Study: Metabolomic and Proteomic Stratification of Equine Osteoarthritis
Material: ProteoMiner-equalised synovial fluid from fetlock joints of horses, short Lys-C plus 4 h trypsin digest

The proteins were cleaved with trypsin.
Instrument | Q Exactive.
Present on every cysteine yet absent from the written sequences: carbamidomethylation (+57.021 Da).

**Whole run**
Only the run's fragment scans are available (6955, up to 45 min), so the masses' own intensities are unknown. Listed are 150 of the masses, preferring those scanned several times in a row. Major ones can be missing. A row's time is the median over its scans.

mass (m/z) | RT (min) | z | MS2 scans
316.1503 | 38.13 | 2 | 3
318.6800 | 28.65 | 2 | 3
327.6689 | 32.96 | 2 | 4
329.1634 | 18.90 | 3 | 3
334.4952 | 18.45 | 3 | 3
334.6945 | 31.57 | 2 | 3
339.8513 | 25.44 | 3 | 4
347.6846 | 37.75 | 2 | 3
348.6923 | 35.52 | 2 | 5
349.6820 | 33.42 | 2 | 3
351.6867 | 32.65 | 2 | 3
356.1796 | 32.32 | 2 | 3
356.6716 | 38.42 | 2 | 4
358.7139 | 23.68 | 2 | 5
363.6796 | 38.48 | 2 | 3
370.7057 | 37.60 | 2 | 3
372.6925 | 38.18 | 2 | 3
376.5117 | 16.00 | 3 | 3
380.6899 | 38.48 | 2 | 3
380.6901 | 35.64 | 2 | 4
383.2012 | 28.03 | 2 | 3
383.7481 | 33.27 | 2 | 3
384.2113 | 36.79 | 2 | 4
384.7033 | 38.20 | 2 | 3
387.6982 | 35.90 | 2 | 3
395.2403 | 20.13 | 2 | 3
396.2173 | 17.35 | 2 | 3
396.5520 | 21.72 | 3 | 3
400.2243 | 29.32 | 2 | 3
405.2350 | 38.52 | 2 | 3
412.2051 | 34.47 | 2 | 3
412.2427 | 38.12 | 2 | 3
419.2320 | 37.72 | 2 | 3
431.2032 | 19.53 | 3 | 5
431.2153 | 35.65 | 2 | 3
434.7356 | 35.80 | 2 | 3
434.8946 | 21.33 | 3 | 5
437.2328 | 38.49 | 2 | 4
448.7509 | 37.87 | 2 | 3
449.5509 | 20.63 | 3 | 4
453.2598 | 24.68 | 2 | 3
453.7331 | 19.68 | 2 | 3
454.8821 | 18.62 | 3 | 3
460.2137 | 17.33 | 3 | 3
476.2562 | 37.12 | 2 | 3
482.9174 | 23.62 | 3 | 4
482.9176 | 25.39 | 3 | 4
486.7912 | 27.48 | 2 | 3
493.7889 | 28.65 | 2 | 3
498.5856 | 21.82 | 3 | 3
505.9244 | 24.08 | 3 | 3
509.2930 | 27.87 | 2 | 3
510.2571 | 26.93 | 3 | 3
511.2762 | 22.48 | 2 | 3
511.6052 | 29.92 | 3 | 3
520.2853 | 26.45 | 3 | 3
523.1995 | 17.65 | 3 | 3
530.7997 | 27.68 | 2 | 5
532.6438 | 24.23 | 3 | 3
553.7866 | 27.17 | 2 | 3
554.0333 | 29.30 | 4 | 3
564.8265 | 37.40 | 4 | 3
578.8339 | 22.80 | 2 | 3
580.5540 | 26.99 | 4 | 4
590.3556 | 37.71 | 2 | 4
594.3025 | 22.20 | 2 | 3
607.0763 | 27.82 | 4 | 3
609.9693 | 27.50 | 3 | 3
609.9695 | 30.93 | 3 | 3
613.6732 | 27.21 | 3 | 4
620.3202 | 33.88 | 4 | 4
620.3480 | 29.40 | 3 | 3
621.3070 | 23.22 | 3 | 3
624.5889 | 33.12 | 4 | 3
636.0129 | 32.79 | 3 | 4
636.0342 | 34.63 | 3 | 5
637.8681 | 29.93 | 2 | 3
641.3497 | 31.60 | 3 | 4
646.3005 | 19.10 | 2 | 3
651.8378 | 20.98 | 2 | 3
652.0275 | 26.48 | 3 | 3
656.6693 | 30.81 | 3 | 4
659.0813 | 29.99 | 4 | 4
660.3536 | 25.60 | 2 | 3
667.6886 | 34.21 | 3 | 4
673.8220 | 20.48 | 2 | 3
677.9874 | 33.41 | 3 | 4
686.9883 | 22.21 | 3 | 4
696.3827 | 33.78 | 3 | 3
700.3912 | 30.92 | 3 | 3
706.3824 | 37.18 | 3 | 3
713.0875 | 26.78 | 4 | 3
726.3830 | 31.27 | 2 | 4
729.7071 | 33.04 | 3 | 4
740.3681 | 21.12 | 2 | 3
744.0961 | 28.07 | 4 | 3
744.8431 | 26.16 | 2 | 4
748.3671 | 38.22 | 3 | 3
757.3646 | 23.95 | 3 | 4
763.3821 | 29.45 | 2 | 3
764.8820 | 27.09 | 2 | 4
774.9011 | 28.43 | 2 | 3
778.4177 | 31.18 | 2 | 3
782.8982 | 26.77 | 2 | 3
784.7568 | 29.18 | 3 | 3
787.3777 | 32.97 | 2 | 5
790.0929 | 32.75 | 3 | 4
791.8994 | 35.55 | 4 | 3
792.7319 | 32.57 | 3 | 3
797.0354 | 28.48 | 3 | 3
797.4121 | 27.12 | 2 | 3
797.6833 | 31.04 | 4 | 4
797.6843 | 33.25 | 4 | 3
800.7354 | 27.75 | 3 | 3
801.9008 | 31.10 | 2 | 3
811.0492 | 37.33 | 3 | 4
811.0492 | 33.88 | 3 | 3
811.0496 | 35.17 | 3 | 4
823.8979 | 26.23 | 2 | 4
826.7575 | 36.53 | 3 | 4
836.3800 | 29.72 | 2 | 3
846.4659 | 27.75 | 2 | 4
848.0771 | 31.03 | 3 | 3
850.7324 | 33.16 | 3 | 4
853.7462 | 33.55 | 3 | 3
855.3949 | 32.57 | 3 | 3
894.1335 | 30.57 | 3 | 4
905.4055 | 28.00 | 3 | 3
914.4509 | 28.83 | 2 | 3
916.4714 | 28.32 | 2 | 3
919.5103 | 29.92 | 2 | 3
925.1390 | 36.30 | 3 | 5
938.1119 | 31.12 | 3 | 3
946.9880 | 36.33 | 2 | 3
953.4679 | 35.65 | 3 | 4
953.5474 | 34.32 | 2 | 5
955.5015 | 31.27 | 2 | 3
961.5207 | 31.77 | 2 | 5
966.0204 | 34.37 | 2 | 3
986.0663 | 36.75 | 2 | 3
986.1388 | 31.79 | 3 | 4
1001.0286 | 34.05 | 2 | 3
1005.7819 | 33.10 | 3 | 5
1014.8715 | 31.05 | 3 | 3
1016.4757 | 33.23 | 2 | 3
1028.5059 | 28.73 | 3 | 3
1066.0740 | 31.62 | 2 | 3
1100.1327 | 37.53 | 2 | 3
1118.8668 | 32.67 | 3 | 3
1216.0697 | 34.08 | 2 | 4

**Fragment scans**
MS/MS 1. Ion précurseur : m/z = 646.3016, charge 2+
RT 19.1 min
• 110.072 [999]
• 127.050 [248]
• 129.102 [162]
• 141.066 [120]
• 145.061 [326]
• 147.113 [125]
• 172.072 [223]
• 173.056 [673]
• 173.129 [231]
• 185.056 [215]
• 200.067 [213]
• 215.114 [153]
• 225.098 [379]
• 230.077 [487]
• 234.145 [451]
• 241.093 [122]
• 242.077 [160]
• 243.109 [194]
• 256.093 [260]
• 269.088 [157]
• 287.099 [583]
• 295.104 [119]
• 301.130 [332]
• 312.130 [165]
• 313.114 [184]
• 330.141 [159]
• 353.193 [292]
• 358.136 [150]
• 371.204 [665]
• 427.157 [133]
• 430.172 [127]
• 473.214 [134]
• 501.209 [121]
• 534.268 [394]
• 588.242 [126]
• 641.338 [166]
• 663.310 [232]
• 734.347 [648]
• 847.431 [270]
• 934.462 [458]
Peptide candidates:
1) DGGGASLAEYHSK 0.99
Explained peaks: 110.072 [immonium H], 129.102 [y1-H2O], 145.061 [a2], 147.113 [y1], 172.072 [int GGG], 173.056 [b2], 225.098 [int HS], 230.077 [b3], 234.145 [y2], 243.109 [int GGGA], 269.088 [b4-H2O], 287.099 [b4], 301.130 [int YH], 330.141 [a5], 353.193 [y3-H2O], 358.136 [b5], 371.204 [y3], 427.157 [b6-H2O], 430.172 [int EYH], 501.209 [int AEYH], 534.268 [y4], 663.310 [y5], 734.347 [y6], 847.431 [y7], 934.462 [y8]

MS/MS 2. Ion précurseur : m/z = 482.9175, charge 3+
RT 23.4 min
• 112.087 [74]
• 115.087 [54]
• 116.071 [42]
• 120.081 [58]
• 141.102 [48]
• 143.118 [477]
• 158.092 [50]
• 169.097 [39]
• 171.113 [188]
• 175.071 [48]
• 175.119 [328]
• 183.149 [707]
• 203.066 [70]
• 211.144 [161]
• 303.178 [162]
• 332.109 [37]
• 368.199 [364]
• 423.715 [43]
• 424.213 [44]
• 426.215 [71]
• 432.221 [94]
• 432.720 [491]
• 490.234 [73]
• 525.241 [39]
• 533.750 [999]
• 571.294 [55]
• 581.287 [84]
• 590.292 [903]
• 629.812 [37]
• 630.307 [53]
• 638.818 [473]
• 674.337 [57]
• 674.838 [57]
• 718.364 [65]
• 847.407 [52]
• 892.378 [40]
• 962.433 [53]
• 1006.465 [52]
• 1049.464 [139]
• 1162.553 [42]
Peptide candidates:
1) VAPLSDEFREGAR 0.99
Explained peaks: 112.087 [immonium R-NH3], 120.081 [immonium F], 141.102 [int AP-CO], 143.118 [a2], 158.092 [y1-NH3], 169.097 [int AP], 171.113 [b2], 175.071 [int SD-CO], 175.119 [y1], 183.149 [int PL-CO], 203.066 [int SD], 211.144 [int PL], 303.178 [y3], 332.109 [int SDE], 368.199 [y6++], 423.715 [y7-H2O++], 424.213 [y7-H2O++ iso1], 426.215 [y11+++], 432.221 [y4], 432.720 [y7++], 490.234 [y8++], 525.241 [y9-NH3++], 533.750 [y9++], 571.294 [y5-NH3], 581.287 [y10-H2O++], 590.292 [y10++], 629.812 [y11-H2O++], 630.307 [y11-NH3++], 638.818 [y11++], 674.337 [y12++], 674.838 [y12++ iso1], 718.364 [y6-NH3], 847.407 [y7-NH3], 962.433 [y8-NH3], 1049.464 [y9-NH3], 1162.553 [y10-NH3]

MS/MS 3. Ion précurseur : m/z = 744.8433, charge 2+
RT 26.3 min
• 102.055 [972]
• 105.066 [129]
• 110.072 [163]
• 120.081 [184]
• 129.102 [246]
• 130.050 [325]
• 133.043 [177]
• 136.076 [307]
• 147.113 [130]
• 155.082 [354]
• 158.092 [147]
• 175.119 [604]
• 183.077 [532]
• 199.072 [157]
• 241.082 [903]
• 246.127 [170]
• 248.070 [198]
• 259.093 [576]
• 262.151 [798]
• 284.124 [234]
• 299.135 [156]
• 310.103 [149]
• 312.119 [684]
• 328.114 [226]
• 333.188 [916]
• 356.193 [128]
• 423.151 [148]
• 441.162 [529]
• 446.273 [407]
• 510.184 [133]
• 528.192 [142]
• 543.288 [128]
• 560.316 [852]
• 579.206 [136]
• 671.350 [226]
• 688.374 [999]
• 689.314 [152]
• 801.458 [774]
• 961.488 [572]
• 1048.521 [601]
Peptide candidates:
1) (pyro)-QAEESCLQNLASR 0.99
Explained peaks: 102.055 [immonium E], 133.043 [immonium C(cam)], 155.082 [a2], 158.092 [y1-NH3], 175.119 [y1], 183.077 [b2], 241.082 [int EE-H2O], 248.070 [int SC], 259.093 [int EE], 262.151 [y2], 284.124 [a3], 312.119 [b3], 333.188 [y3], 356.193 [int LQN], 423.151 [b4-H2O], 441.162 [b4], 446.273 [y4], 510.184 [b5-H2O], 528.192 [b5], 543.288 [y5-NH3], 560.316 [y5], 671.350 [y6-NH3], 688.374 [y6], 801.458 [y7], 961.488 [y8], 1048.521 [y9]

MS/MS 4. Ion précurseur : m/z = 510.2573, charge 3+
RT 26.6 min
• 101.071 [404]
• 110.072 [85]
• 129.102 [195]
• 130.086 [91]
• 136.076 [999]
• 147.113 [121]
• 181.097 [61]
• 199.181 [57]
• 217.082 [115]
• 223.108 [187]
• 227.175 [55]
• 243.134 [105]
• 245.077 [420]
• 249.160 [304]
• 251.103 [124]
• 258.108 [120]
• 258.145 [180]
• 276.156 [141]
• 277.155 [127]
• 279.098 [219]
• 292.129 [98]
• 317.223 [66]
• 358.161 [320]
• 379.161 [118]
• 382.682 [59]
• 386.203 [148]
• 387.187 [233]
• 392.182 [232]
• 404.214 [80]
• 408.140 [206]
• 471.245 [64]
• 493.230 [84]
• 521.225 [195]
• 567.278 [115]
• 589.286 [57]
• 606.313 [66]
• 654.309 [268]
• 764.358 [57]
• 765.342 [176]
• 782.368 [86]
Peptide candidates:
1) LYDELLQSYQEK 0.99
Explained peaks: 101.071 [immonium Q], 129.102 [y1-H2O], 130.086 [y1-NH3], 136.076 [immonium Y], 147.113 [y1], 199.181 [int LL-CO], 217.082 [int DE-CO], 223.108 [int SY-CO], 227.175 [int LL], 243.134 [int EL], 245.077 [int DE], 249.160 [a2], 251.103 [int SY], 258.108 [int QE], 258.145 [y2-H2O], 276.156 [y2], 277.155 [b2], 279.098 [int YD], 292.129 [int YQ], 358.161 [int DEL], 379.161 [int QSY], 382.682 [y6-H2O++], 386.203 [y3-H2O], 387.187 [y3-NH3], 392.182 [b3], 404.214 [y3], 408.140 [int YDE], 471.245 [int DELL], 493.230 [a4], 521.225 [b4], 567.278 [y4], 654.309 [y5], 764.358 [y6-H2O], 765.342 [y6-NH3], 782.368 [y6]

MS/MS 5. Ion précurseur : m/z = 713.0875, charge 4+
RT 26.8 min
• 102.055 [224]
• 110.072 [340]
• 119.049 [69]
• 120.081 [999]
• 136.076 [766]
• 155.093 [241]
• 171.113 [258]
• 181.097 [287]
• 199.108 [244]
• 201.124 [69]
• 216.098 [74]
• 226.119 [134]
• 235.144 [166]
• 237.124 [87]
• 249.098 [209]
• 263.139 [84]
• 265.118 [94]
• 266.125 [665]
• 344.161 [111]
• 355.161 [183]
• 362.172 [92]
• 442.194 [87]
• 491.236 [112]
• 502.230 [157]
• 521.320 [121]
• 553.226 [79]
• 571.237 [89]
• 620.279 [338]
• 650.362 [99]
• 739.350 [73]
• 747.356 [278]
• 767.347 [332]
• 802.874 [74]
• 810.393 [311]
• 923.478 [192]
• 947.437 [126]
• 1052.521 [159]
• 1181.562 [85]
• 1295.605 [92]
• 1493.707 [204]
Peptide candidates:
1) HQPQEFPTYVEPTNEEICEAFRK 0.99
Explained peaks: 102.055 [immonium E], 110.072 [immonium H], 120.081 [immonium F], 136.076 [immonium Y], 171.113 [int PT-CO], 181.097 [int PT-H2O], 199.108 [int PT], 216.098 [int TN], 226.119 [int QP], 235.144 [int YV-CO], 237.124 [int TY-CO], 249.098 [b2-NH3], 263.139 [int YV], 265.118 [int TY], 266.125 [b2], 344.161 [int PTY-H2O], 355.161 [int PQE], 362.172 [int PTY], 442.194 [int EPTN], 491.236 [b4], 502.230 [int PQEF], 521.320 [y4], 571.237 [int PTNEE], 620.279 [b5], 650.362 [y5], 739.350 [a6], 747.356 [y12++], 767.347 [b6], 802.874 [y13-H2O++], 810.393 [y6], 923.478 [y7], 947.437 [b8-H2O], 1052.521 [y8], 1181.562 [y9], 1295.605 [y10], 1493.707 [y12]

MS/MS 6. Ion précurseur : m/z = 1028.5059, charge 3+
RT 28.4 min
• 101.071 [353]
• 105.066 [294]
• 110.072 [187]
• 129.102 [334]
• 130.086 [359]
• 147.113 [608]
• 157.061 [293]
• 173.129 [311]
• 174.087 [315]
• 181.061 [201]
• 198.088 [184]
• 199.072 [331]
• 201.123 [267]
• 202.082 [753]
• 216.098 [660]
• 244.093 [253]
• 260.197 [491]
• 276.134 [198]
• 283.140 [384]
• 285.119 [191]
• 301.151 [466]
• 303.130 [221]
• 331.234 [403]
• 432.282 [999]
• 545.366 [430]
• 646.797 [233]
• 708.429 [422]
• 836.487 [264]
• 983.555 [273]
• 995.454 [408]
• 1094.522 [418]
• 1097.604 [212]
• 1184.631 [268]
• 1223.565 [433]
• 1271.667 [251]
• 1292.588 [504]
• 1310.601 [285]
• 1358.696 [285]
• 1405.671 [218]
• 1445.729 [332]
Peptide candidates:
1) NSVNELSHNVESISQSSSSNFQYITALK 0.99
Explained peaks: 101.071 [immonium Q], 110.072 [immonium H], 129.102 [y1-H2O], 130.086 [y1-NH3], 147.113 [y1], 173.129 [int LS-CO], 174.087 [a2], 198.088 [int SQ-H2O], 201.123 [int LS], 202.082 [b2], 216.098 [int SQ], 244.093 [int NE], 260.197 [y2], 276.134 [int FQ], 283.140 [b3-H2O], 285.119 [int SQS-H2O], 301.151 [b3], 303.130 [int SQS], 331.234 [y3], 432.282 [y4], 545.366 [y5], 646.797 [b12-H2O++], 708.429 [y6], 836.487 [y7], 983.555 [y8], 995.454 [b9], 1094.522 [b10], 1097.604 [y9], 1184.631 [y10], 1223.565 [b11], 1271.667 [y11], 1292.588 [b12-H2O], 1310.601 [b12], 1358.696 [y12], 1405.671 [b13-H2O], 1445.729 [y13]

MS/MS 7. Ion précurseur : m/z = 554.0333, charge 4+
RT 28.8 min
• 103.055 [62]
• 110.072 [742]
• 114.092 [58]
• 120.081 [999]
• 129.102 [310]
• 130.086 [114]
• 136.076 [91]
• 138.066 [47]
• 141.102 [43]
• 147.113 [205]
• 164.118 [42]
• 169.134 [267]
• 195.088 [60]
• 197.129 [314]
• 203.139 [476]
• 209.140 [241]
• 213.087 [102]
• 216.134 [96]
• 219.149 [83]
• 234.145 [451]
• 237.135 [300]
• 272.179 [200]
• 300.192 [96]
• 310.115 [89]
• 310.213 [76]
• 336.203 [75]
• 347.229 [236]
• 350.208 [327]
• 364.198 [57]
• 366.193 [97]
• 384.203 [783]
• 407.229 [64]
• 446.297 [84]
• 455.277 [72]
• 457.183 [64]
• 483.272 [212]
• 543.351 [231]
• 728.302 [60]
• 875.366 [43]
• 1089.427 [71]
Peptide candidates:
1) FVHVPDTFDGHFDGVPVISK 0.90
Explained peaks: 110.072 [immonium H], 120.081 [immonium F], 129.102 [y1-H2O], 130.086 [y1-NH3], 147.113 [y1], 169.134 [int VP-CO], 195.088 [int GH], 197.129 [int VP], 209.140 [int VH-CO], 213.087 [int PD], 216.134 [y2-H2O], 219.149 [a2], 234.145 [y2], 237.135 [int VH], 272.179 [y5++], 300.192 [int VIS], 310.115 [int DGH], 310.213 [int PVI], 336.203 [int VHV], 347.229 [y3], 366.193 [b3-H2O], 384.203 [b3], 446.297 [y4], 455.277 [a4], 457.183 [int FDGH], 483.272 [b4], 543.351 [y5]

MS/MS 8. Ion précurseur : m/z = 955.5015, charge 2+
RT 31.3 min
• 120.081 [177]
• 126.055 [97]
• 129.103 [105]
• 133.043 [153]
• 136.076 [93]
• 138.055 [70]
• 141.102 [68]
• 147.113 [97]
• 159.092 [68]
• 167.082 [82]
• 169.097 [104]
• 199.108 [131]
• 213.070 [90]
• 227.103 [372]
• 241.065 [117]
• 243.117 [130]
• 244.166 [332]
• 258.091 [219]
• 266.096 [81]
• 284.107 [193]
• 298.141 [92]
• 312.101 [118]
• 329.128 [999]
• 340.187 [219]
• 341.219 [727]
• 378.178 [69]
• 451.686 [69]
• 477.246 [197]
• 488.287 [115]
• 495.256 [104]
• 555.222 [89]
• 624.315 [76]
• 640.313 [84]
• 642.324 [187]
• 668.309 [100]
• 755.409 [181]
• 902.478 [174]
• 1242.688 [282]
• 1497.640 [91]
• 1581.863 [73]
Peptide candidates:
1) CPAPELPGGPSVFIFPPK 0.90
Explained peaks: 120.081 [immonium F], 129.103 [y1-H2O], 133.043 [a1], 141.102 [int PA-CO], 147.113 [y1], 169.097 [int PA], 199.108 [int PE-CO], 227.103 [int PE], 244.166 [y2], 258.091 [b2], 298.141 [int APE], 329.128 [b3], 340.187 [int PEL], 341.219 [y3], 488.287 [y4], 495.256 [int PGGPSV], 555.222 [b5], 640.313 [a6], 668.309 [b6], 1242.688 [y12], 1581.863 [y15]

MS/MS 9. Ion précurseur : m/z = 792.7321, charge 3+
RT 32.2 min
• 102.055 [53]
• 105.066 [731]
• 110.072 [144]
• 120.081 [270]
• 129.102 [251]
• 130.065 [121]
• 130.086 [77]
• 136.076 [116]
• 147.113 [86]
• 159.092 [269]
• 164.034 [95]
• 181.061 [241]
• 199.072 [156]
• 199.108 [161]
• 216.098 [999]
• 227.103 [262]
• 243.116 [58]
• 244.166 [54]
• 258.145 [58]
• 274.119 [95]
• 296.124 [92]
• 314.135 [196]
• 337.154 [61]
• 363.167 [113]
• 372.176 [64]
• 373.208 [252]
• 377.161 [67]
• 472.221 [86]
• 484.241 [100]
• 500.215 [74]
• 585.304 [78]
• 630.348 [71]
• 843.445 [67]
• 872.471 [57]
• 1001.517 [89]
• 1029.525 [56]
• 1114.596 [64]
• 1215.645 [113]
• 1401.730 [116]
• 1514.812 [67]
Peptide candidates:
1) SQFPESWLWTIEELKEPEK 0.99
Explained peaks: 102.055 [immonium E], 120.081 [immonium F], 129.102 [y1-H2O], 130.086 [y1-NH3], 147.113 [y1], 159.092 [immonium W], 199.072 [b2-NH3], 199.108 [int PE-CO], 216.098 [b2], 227.103 [int PE], 243.116 [y4-NH3++], 258.145 [y2-H2O], 274.119 [int SW], 296.124 [int PES-H2O], 314.135 [int PES], 363.167 [b3], 372.176 [int IEE], 373.208 [y3], 484.241 [y4-H2O], 500.215 [int PESW], 630.348 [y5], 872.471 [y7], 1001.517 [y8], 1114.596 [y9], 1215.645 [y10], 1401.730 [y11], 1514.812 [y12]

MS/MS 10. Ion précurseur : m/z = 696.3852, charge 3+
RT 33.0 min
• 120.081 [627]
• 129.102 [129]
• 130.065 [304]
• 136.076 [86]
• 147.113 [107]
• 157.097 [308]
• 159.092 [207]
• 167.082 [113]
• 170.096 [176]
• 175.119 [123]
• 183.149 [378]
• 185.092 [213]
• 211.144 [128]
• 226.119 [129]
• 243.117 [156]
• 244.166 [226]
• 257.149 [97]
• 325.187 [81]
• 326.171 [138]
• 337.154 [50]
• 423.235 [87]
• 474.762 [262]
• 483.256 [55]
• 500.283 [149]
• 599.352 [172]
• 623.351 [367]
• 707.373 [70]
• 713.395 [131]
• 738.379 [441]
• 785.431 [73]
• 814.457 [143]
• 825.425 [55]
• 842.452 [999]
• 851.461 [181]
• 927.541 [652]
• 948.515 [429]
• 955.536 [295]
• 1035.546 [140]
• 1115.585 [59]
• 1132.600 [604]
Peptide candidates:
1) RITEVWGIPSPIDTVFTR 0.99
Explained peaks: 120.081 [immonium F], 157.097 [int PS-CO], 159.092 [immonium W], 167.082 [int PS-H2O], 175.119 [y1], 183.149 [int IP-CO], 185.092 [int PS], 211.144 [int IP], 326.171 [int PID], 423.235 [y3], 474.762 [y8++], 483.256 [b4-NH3], 500.283 [b4], 599.352 [b5], 623.351 [y5], 738.379 [y6], 785.431 [b6], 814.457 [a7], 825.425 [b7-NH3], 842.452 [b7], 851.461 [y7], 927.541 [a8], 948.515 [y8], 955.536 [b8], 1035.546 [y9], 1132.600 [y10]

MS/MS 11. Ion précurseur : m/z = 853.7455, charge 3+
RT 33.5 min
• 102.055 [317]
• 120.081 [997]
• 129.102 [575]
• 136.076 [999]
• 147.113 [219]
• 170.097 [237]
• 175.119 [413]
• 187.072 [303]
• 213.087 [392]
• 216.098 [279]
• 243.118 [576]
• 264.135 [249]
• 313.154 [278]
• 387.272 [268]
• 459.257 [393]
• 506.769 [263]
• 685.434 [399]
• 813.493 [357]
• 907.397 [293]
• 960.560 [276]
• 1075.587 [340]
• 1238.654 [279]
Peptide candidates:
1) KNCDLFEEVGEYDFQNALIVR 0.90
Explained peaks: 102.055 [immonium E], 120.081 [immonium F], 136.076 [immonium Y], 175.119 [y1], 187.072 [int GE], 387.272 [y3], 685.434 [y6], 813.493 [y7], 907.397 [b7], 960.560 [y8], 1075.587 [y9], 1238.654 [y10]

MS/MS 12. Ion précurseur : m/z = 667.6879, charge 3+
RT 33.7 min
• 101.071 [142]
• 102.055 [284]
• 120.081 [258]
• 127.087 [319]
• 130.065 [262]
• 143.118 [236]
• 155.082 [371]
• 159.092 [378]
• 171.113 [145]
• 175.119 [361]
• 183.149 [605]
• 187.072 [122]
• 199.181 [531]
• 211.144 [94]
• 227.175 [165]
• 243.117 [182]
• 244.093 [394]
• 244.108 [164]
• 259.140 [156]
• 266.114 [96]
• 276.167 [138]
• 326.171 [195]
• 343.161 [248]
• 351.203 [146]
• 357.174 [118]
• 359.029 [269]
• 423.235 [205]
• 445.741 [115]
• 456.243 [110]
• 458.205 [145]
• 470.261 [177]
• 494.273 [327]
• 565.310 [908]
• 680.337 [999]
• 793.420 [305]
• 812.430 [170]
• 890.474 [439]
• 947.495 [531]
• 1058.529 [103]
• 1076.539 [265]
Peptide candidates:
1) LIQDVWGIEGPIDAAFTR 0.99
Explained peaks: 101.071 [immonium Q], 102.055 [immonium E], 120.081 [immonium F], 127.087 [int GP-CO], 143.118 [int GI-CO], 155.082 [int GP], 159.092 [immonium W], 171.113 [int GI], 175.119 [y1], 183.149 [int PI-CO], 187.072 [int EG], 199.181 [a2], 211.144 [int PI], 227.175 [b2], 244.093 [int QD], 244.108 [int WG], 259.140 [y2-NH3], 276.167 [y2], 326.171 [int PID], 343.161 [int QDV], 357.174 [int IQD], 423.235 [y3], 445.741 [y8++], 456.243 [int IQDV], 458.205 [int DVWG], 470.261 [b4], 494.273 [y4], 565.310 [y5], 680.337 [y6], 793.420 [y7], 812.430 [b7], 890.474 [y8], 947.495 [y9], 1058.529 [y10-H2O], 1076.539 [y10]

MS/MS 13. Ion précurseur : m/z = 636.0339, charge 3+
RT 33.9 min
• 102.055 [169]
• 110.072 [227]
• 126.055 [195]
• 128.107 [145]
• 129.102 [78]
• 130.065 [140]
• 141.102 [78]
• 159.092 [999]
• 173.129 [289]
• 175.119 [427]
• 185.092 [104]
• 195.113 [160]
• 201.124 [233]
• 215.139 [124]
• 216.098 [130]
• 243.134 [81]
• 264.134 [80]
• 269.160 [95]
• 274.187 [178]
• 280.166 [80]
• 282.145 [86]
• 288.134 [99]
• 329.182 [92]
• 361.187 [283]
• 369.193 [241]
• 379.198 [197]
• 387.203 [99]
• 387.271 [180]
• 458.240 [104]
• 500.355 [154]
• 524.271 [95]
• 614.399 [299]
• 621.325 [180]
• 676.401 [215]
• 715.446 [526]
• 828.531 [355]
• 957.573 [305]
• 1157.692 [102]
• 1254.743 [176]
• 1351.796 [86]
Peptide candidates:
1) VTWAPPPSIELTNLLVR 0.99
Explained peaks: 102.055 [immonium E], 159.092 [immonium W], 173.129 [a2], 175.119 [y1], 185.092 [int PS], 195.113 [int PP], 201.124 [b2], 215.139 [int LT], 216.098 [int TN], 243.134 [int IE], 264.134 [int PPS-H2O], 274.187 [y2], 282.145 [int PPS], 288.134 [int TW], 329.182 [int LTN], 369.193 [b3-H2O], 379.198 [int PPPS], 387.203 [b3], 387.271 [y3], 458.240 [b4], 500.355 [y4], 524.271 [int PPSIE], 614.399 [y5], 621.325 [int PPPSIE], 676.401 [y12++], 715.446 [y6], 828.531 [y7], 957.573 [y8], 1157.692 [y10], 1254.743 [y11], 1351.796 [y12]

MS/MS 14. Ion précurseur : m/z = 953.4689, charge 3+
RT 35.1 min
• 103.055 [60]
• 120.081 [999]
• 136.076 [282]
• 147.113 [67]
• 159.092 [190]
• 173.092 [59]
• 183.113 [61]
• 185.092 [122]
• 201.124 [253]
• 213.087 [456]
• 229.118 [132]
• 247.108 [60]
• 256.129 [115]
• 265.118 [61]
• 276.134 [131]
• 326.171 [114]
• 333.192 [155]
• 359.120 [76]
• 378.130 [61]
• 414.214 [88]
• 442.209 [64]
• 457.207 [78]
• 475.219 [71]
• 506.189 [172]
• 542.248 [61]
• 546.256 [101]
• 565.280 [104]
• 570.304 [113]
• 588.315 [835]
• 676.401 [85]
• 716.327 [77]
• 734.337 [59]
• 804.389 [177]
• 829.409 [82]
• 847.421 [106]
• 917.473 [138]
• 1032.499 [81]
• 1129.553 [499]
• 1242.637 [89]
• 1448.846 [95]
Peptide candidates:
1) EVYTATSIFQDDFVIPDISEPGTWK 0.90
Explained peaks: 120.081 [immonium F], 136.076 [immonium Y], 147.113 [y1], 159.092 [immonium W], 173.092 [int TA], 185.092 [int PD-CO], 201.124 [a2], 213.087 [int PD], 229.118 [b2], 247.108 [int YT-H2O], 256.129 [int PGT], 265.118 [int YT], 276.134 [int FQ], 326.171 [int IPD], 333.192 [y2], 359.120 [int QDD], 378.130 [int DDF], 442.209 [int PGTW], 475.219 [b4-H2O], 506.189 [int FQDD], 542.248 [int PDISE], 546.256 [b5-H2O], 565.280 [y10++], 570.304 [y5-H2O], 588.315 [y5], 734.337 [b7-H2O], 804.389 [y7], 847.421 [b8-H2O], 917.473 [y8], 1032.499 [y9], 1129.553 [y10], 1242.637 [y11]

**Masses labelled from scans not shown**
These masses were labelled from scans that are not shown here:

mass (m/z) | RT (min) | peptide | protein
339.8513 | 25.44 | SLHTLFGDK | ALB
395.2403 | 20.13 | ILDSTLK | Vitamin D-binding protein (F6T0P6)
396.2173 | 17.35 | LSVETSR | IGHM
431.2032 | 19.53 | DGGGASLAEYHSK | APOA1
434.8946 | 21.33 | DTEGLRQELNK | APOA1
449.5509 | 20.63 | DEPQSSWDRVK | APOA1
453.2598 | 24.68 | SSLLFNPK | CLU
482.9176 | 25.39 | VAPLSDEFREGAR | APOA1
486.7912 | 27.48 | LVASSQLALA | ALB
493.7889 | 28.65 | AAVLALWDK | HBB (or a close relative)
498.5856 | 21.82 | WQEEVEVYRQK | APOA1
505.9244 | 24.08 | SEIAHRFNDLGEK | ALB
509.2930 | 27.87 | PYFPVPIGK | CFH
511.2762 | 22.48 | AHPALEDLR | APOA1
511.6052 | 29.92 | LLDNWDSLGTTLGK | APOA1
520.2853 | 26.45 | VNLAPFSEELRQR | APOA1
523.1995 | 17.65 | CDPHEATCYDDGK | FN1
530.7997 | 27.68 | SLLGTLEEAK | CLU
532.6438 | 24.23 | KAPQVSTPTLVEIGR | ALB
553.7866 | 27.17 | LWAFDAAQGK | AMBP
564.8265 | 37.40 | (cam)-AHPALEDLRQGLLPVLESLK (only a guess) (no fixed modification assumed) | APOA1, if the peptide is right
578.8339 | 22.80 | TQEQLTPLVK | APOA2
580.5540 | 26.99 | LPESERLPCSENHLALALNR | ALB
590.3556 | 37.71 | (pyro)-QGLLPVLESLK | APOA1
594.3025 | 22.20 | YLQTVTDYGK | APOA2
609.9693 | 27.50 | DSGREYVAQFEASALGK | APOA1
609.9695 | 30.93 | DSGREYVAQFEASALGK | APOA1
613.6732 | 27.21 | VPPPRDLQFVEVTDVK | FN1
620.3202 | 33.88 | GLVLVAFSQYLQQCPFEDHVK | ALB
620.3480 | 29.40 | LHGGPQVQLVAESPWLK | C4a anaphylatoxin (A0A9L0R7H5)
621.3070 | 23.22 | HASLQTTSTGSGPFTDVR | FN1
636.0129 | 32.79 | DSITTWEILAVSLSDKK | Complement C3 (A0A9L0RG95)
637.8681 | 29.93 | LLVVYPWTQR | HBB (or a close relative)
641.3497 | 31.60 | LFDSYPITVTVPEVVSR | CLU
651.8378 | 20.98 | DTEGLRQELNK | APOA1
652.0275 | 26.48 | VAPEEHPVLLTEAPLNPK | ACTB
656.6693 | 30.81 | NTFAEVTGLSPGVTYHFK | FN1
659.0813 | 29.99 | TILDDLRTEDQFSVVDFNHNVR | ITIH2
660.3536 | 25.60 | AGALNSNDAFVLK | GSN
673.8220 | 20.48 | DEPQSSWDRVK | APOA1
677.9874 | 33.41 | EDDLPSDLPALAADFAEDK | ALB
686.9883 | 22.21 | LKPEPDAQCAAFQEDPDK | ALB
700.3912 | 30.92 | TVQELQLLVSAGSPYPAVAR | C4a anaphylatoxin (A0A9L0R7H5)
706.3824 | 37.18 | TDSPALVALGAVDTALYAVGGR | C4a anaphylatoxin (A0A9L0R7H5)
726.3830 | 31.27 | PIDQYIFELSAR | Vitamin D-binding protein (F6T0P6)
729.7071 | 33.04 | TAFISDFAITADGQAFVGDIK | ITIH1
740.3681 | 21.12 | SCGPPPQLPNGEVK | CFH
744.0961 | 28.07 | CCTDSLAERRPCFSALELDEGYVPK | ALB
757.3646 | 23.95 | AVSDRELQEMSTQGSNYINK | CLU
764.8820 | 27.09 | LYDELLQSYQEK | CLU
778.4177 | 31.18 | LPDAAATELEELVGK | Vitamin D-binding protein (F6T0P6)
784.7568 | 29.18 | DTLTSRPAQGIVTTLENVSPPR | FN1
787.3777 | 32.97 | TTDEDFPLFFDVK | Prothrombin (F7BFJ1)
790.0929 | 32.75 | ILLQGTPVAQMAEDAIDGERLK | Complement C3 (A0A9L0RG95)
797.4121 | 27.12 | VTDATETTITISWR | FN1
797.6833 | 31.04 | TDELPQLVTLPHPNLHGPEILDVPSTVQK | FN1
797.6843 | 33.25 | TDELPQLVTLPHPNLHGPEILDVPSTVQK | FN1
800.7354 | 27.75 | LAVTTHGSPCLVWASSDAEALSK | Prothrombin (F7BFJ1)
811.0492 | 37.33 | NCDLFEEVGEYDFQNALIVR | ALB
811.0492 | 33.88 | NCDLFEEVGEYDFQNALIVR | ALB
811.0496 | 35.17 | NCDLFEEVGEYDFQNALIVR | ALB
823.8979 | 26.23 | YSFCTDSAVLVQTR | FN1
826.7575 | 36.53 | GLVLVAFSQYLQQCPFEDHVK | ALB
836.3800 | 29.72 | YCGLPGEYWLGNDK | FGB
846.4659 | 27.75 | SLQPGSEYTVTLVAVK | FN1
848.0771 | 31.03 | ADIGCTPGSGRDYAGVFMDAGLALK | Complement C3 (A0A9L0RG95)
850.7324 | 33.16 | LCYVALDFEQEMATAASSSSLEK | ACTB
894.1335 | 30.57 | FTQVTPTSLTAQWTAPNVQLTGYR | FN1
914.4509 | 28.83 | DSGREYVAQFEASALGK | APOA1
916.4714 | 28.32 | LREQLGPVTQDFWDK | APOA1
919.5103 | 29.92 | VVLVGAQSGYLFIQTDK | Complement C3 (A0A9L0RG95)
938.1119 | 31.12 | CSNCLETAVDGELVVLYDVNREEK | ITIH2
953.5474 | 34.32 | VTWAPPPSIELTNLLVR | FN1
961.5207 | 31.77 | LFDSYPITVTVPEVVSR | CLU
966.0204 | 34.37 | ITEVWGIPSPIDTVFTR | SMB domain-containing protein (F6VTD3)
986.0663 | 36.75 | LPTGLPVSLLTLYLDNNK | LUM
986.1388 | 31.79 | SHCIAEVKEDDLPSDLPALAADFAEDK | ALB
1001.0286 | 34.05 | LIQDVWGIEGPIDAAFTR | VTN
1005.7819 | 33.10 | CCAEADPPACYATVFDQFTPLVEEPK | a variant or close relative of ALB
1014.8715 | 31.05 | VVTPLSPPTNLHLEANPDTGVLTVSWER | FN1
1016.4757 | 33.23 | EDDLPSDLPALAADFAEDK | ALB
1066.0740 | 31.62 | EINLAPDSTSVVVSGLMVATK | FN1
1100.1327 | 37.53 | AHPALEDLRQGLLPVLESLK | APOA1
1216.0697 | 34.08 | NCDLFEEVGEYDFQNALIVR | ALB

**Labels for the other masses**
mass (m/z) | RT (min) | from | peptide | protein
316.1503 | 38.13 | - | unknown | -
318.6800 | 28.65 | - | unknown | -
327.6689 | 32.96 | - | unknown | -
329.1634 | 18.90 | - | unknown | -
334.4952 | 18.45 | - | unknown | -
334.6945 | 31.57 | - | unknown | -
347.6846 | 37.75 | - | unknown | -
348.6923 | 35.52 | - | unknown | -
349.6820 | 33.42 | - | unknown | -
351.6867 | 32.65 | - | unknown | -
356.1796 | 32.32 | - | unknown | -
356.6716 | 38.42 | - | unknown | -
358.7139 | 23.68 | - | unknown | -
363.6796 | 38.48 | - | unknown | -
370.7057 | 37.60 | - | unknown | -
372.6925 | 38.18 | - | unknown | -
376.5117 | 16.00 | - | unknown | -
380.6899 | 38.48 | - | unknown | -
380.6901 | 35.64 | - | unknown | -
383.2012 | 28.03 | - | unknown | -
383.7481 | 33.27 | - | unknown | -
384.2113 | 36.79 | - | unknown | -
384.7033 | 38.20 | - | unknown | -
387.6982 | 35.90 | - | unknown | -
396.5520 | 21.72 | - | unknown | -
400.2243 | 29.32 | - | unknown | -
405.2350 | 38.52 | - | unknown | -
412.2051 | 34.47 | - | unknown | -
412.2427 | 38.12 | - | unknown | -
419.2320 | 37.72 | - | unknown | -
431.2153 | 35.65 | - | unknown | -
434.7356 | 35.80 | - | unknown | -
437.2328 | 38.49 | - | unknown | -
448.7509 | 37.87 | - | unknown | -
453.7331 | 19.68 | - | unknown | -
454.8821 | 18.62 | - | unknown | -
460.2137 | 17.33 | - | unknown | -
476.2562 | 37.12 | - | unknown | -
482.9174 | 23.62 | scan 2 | VAPLSDEFREGAR | APOA1
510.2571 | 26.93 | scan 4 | LYDELLQSYQEK | CLU
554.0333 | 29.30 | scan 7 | FVHVPDTFDGHFDGVPVISK | ITIH2
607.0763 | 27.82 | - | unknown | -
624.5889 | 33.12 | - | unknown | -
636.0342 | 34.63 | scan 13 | VTWAPPPSIELTNLLVR | FN1
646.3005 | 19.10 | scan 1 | DGGGASLAEYHSK | APOA1
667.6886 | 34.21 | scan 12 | LIQDVWGIEGPIDAAFTR | VTN
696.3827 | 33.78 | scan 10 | RITEVWGIPSPIDTVFTR | SMB domain-containing protein (F6VTD3)
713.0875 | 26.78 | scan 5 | HQPQEFPTYVEPTNEEICEAFRK | Vitamin D-binding protein (F6T0P6)
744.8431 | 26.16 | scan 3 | (pyro)-QAEESCLQNLASR | APOA2
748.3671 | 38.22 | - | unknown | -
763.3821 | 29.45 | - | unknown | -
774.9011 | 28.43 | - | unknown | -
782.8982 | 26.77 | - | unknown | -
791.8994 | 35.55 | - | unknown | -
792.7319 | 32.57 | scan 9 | SQFPESWLWTIEELKEPEK | Complement C3 (A0A9L0RG95)
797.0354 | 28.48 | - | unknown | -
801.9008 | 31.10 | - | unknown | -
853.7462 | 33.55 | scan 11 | KNCDLFEEVGEYDFQNALIVR | ALB
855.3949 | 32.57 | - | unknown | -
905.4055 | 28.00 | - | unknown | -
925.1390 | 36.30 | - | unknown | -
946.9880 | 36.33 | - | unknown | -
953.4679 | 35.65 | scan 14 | EVYTATSIFQDDFVIPDISEPGTWK | C4a anaphylatoxin (A0A9L0R7H5)
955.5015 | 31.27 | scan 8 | CPAPELPGGPSVFIFPPK | IGHM
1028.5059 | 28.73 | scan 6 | NSVNELSHNVESISQSSSSNFQYITALK | FGB
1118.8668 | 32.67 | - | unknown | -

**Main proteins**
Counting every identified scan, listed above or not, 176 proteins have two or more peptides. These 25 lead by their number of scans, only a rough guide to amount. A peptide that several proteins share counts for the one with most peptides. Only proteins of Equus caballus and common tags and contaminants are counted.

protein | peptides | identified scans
Apolipoprotein A-I (APOA1, A0A9L0RR06) | 50 | 320
Fibronectin (FN1, Q28377) | 109 | 282
Albumin (ALB, P35747) | 56 | 213
Complement C3 (C3, A0A9L0RG95) | 117 | 207
C4a anaphylatoxin (LOC100059239, A0A9L0R7H5) | 79 | 139
Complement factor H (CFH, F7E3H8) | 61 | 99
Clusterin (CLU, Q29482) | 24 | 79
Prothrombin (F2, F7BFJ1) | 24 | 64
Vitamin D-binding protein (GC, F6T0P6) | 29 | 60
Apolipoprotein A-IV (APOA4, A0A5F5PEE6) | 35 | 52
Ceruloplasmin (CP, F6PQ46) | 34 | 50
Fibrinogen alpha chain (FGA, A0A3Q2HTG2) | 32 | 50
Inter-alpha-trypsin inhibitor heavy chain 2 (ITIH2, F7DAF6) | 26 | 49
Plasminogen (PLG, A0A9L0SQ87) | 32 | 46
Actin, cytoplasmic 1 (ACTB, P60708) | 21 | 46
Complement C5 (C5, A0A9L0RMF3) | 34 | 41
Gelsolin (GSN, Q28372) | 25 | 41
Fibrinogen gamma chain (FGG, F6W2Y1) | 25 | 41
Ig mu chain C region (IGHM, A0A9L0S925) | 22 | 40
Cartilage oligomeric matrix protein (COMP, F6U3D3) | 26 | 37
Complement component 4 binding protein alpha (C4BPA, A0A3Q2HVB6) | 25 | 36
Alpha-2-macroglobulin (A2M, F6RI47) | 32 | 35
Fibrinogen beta chain (FGB, F6PH38) | 19 | 33
Alpha-2-macroglobulin (A2M, F6QAD8) | 26 | 32
Thrombospondin-4 (THBS4, F7E0P3) | 22 | 29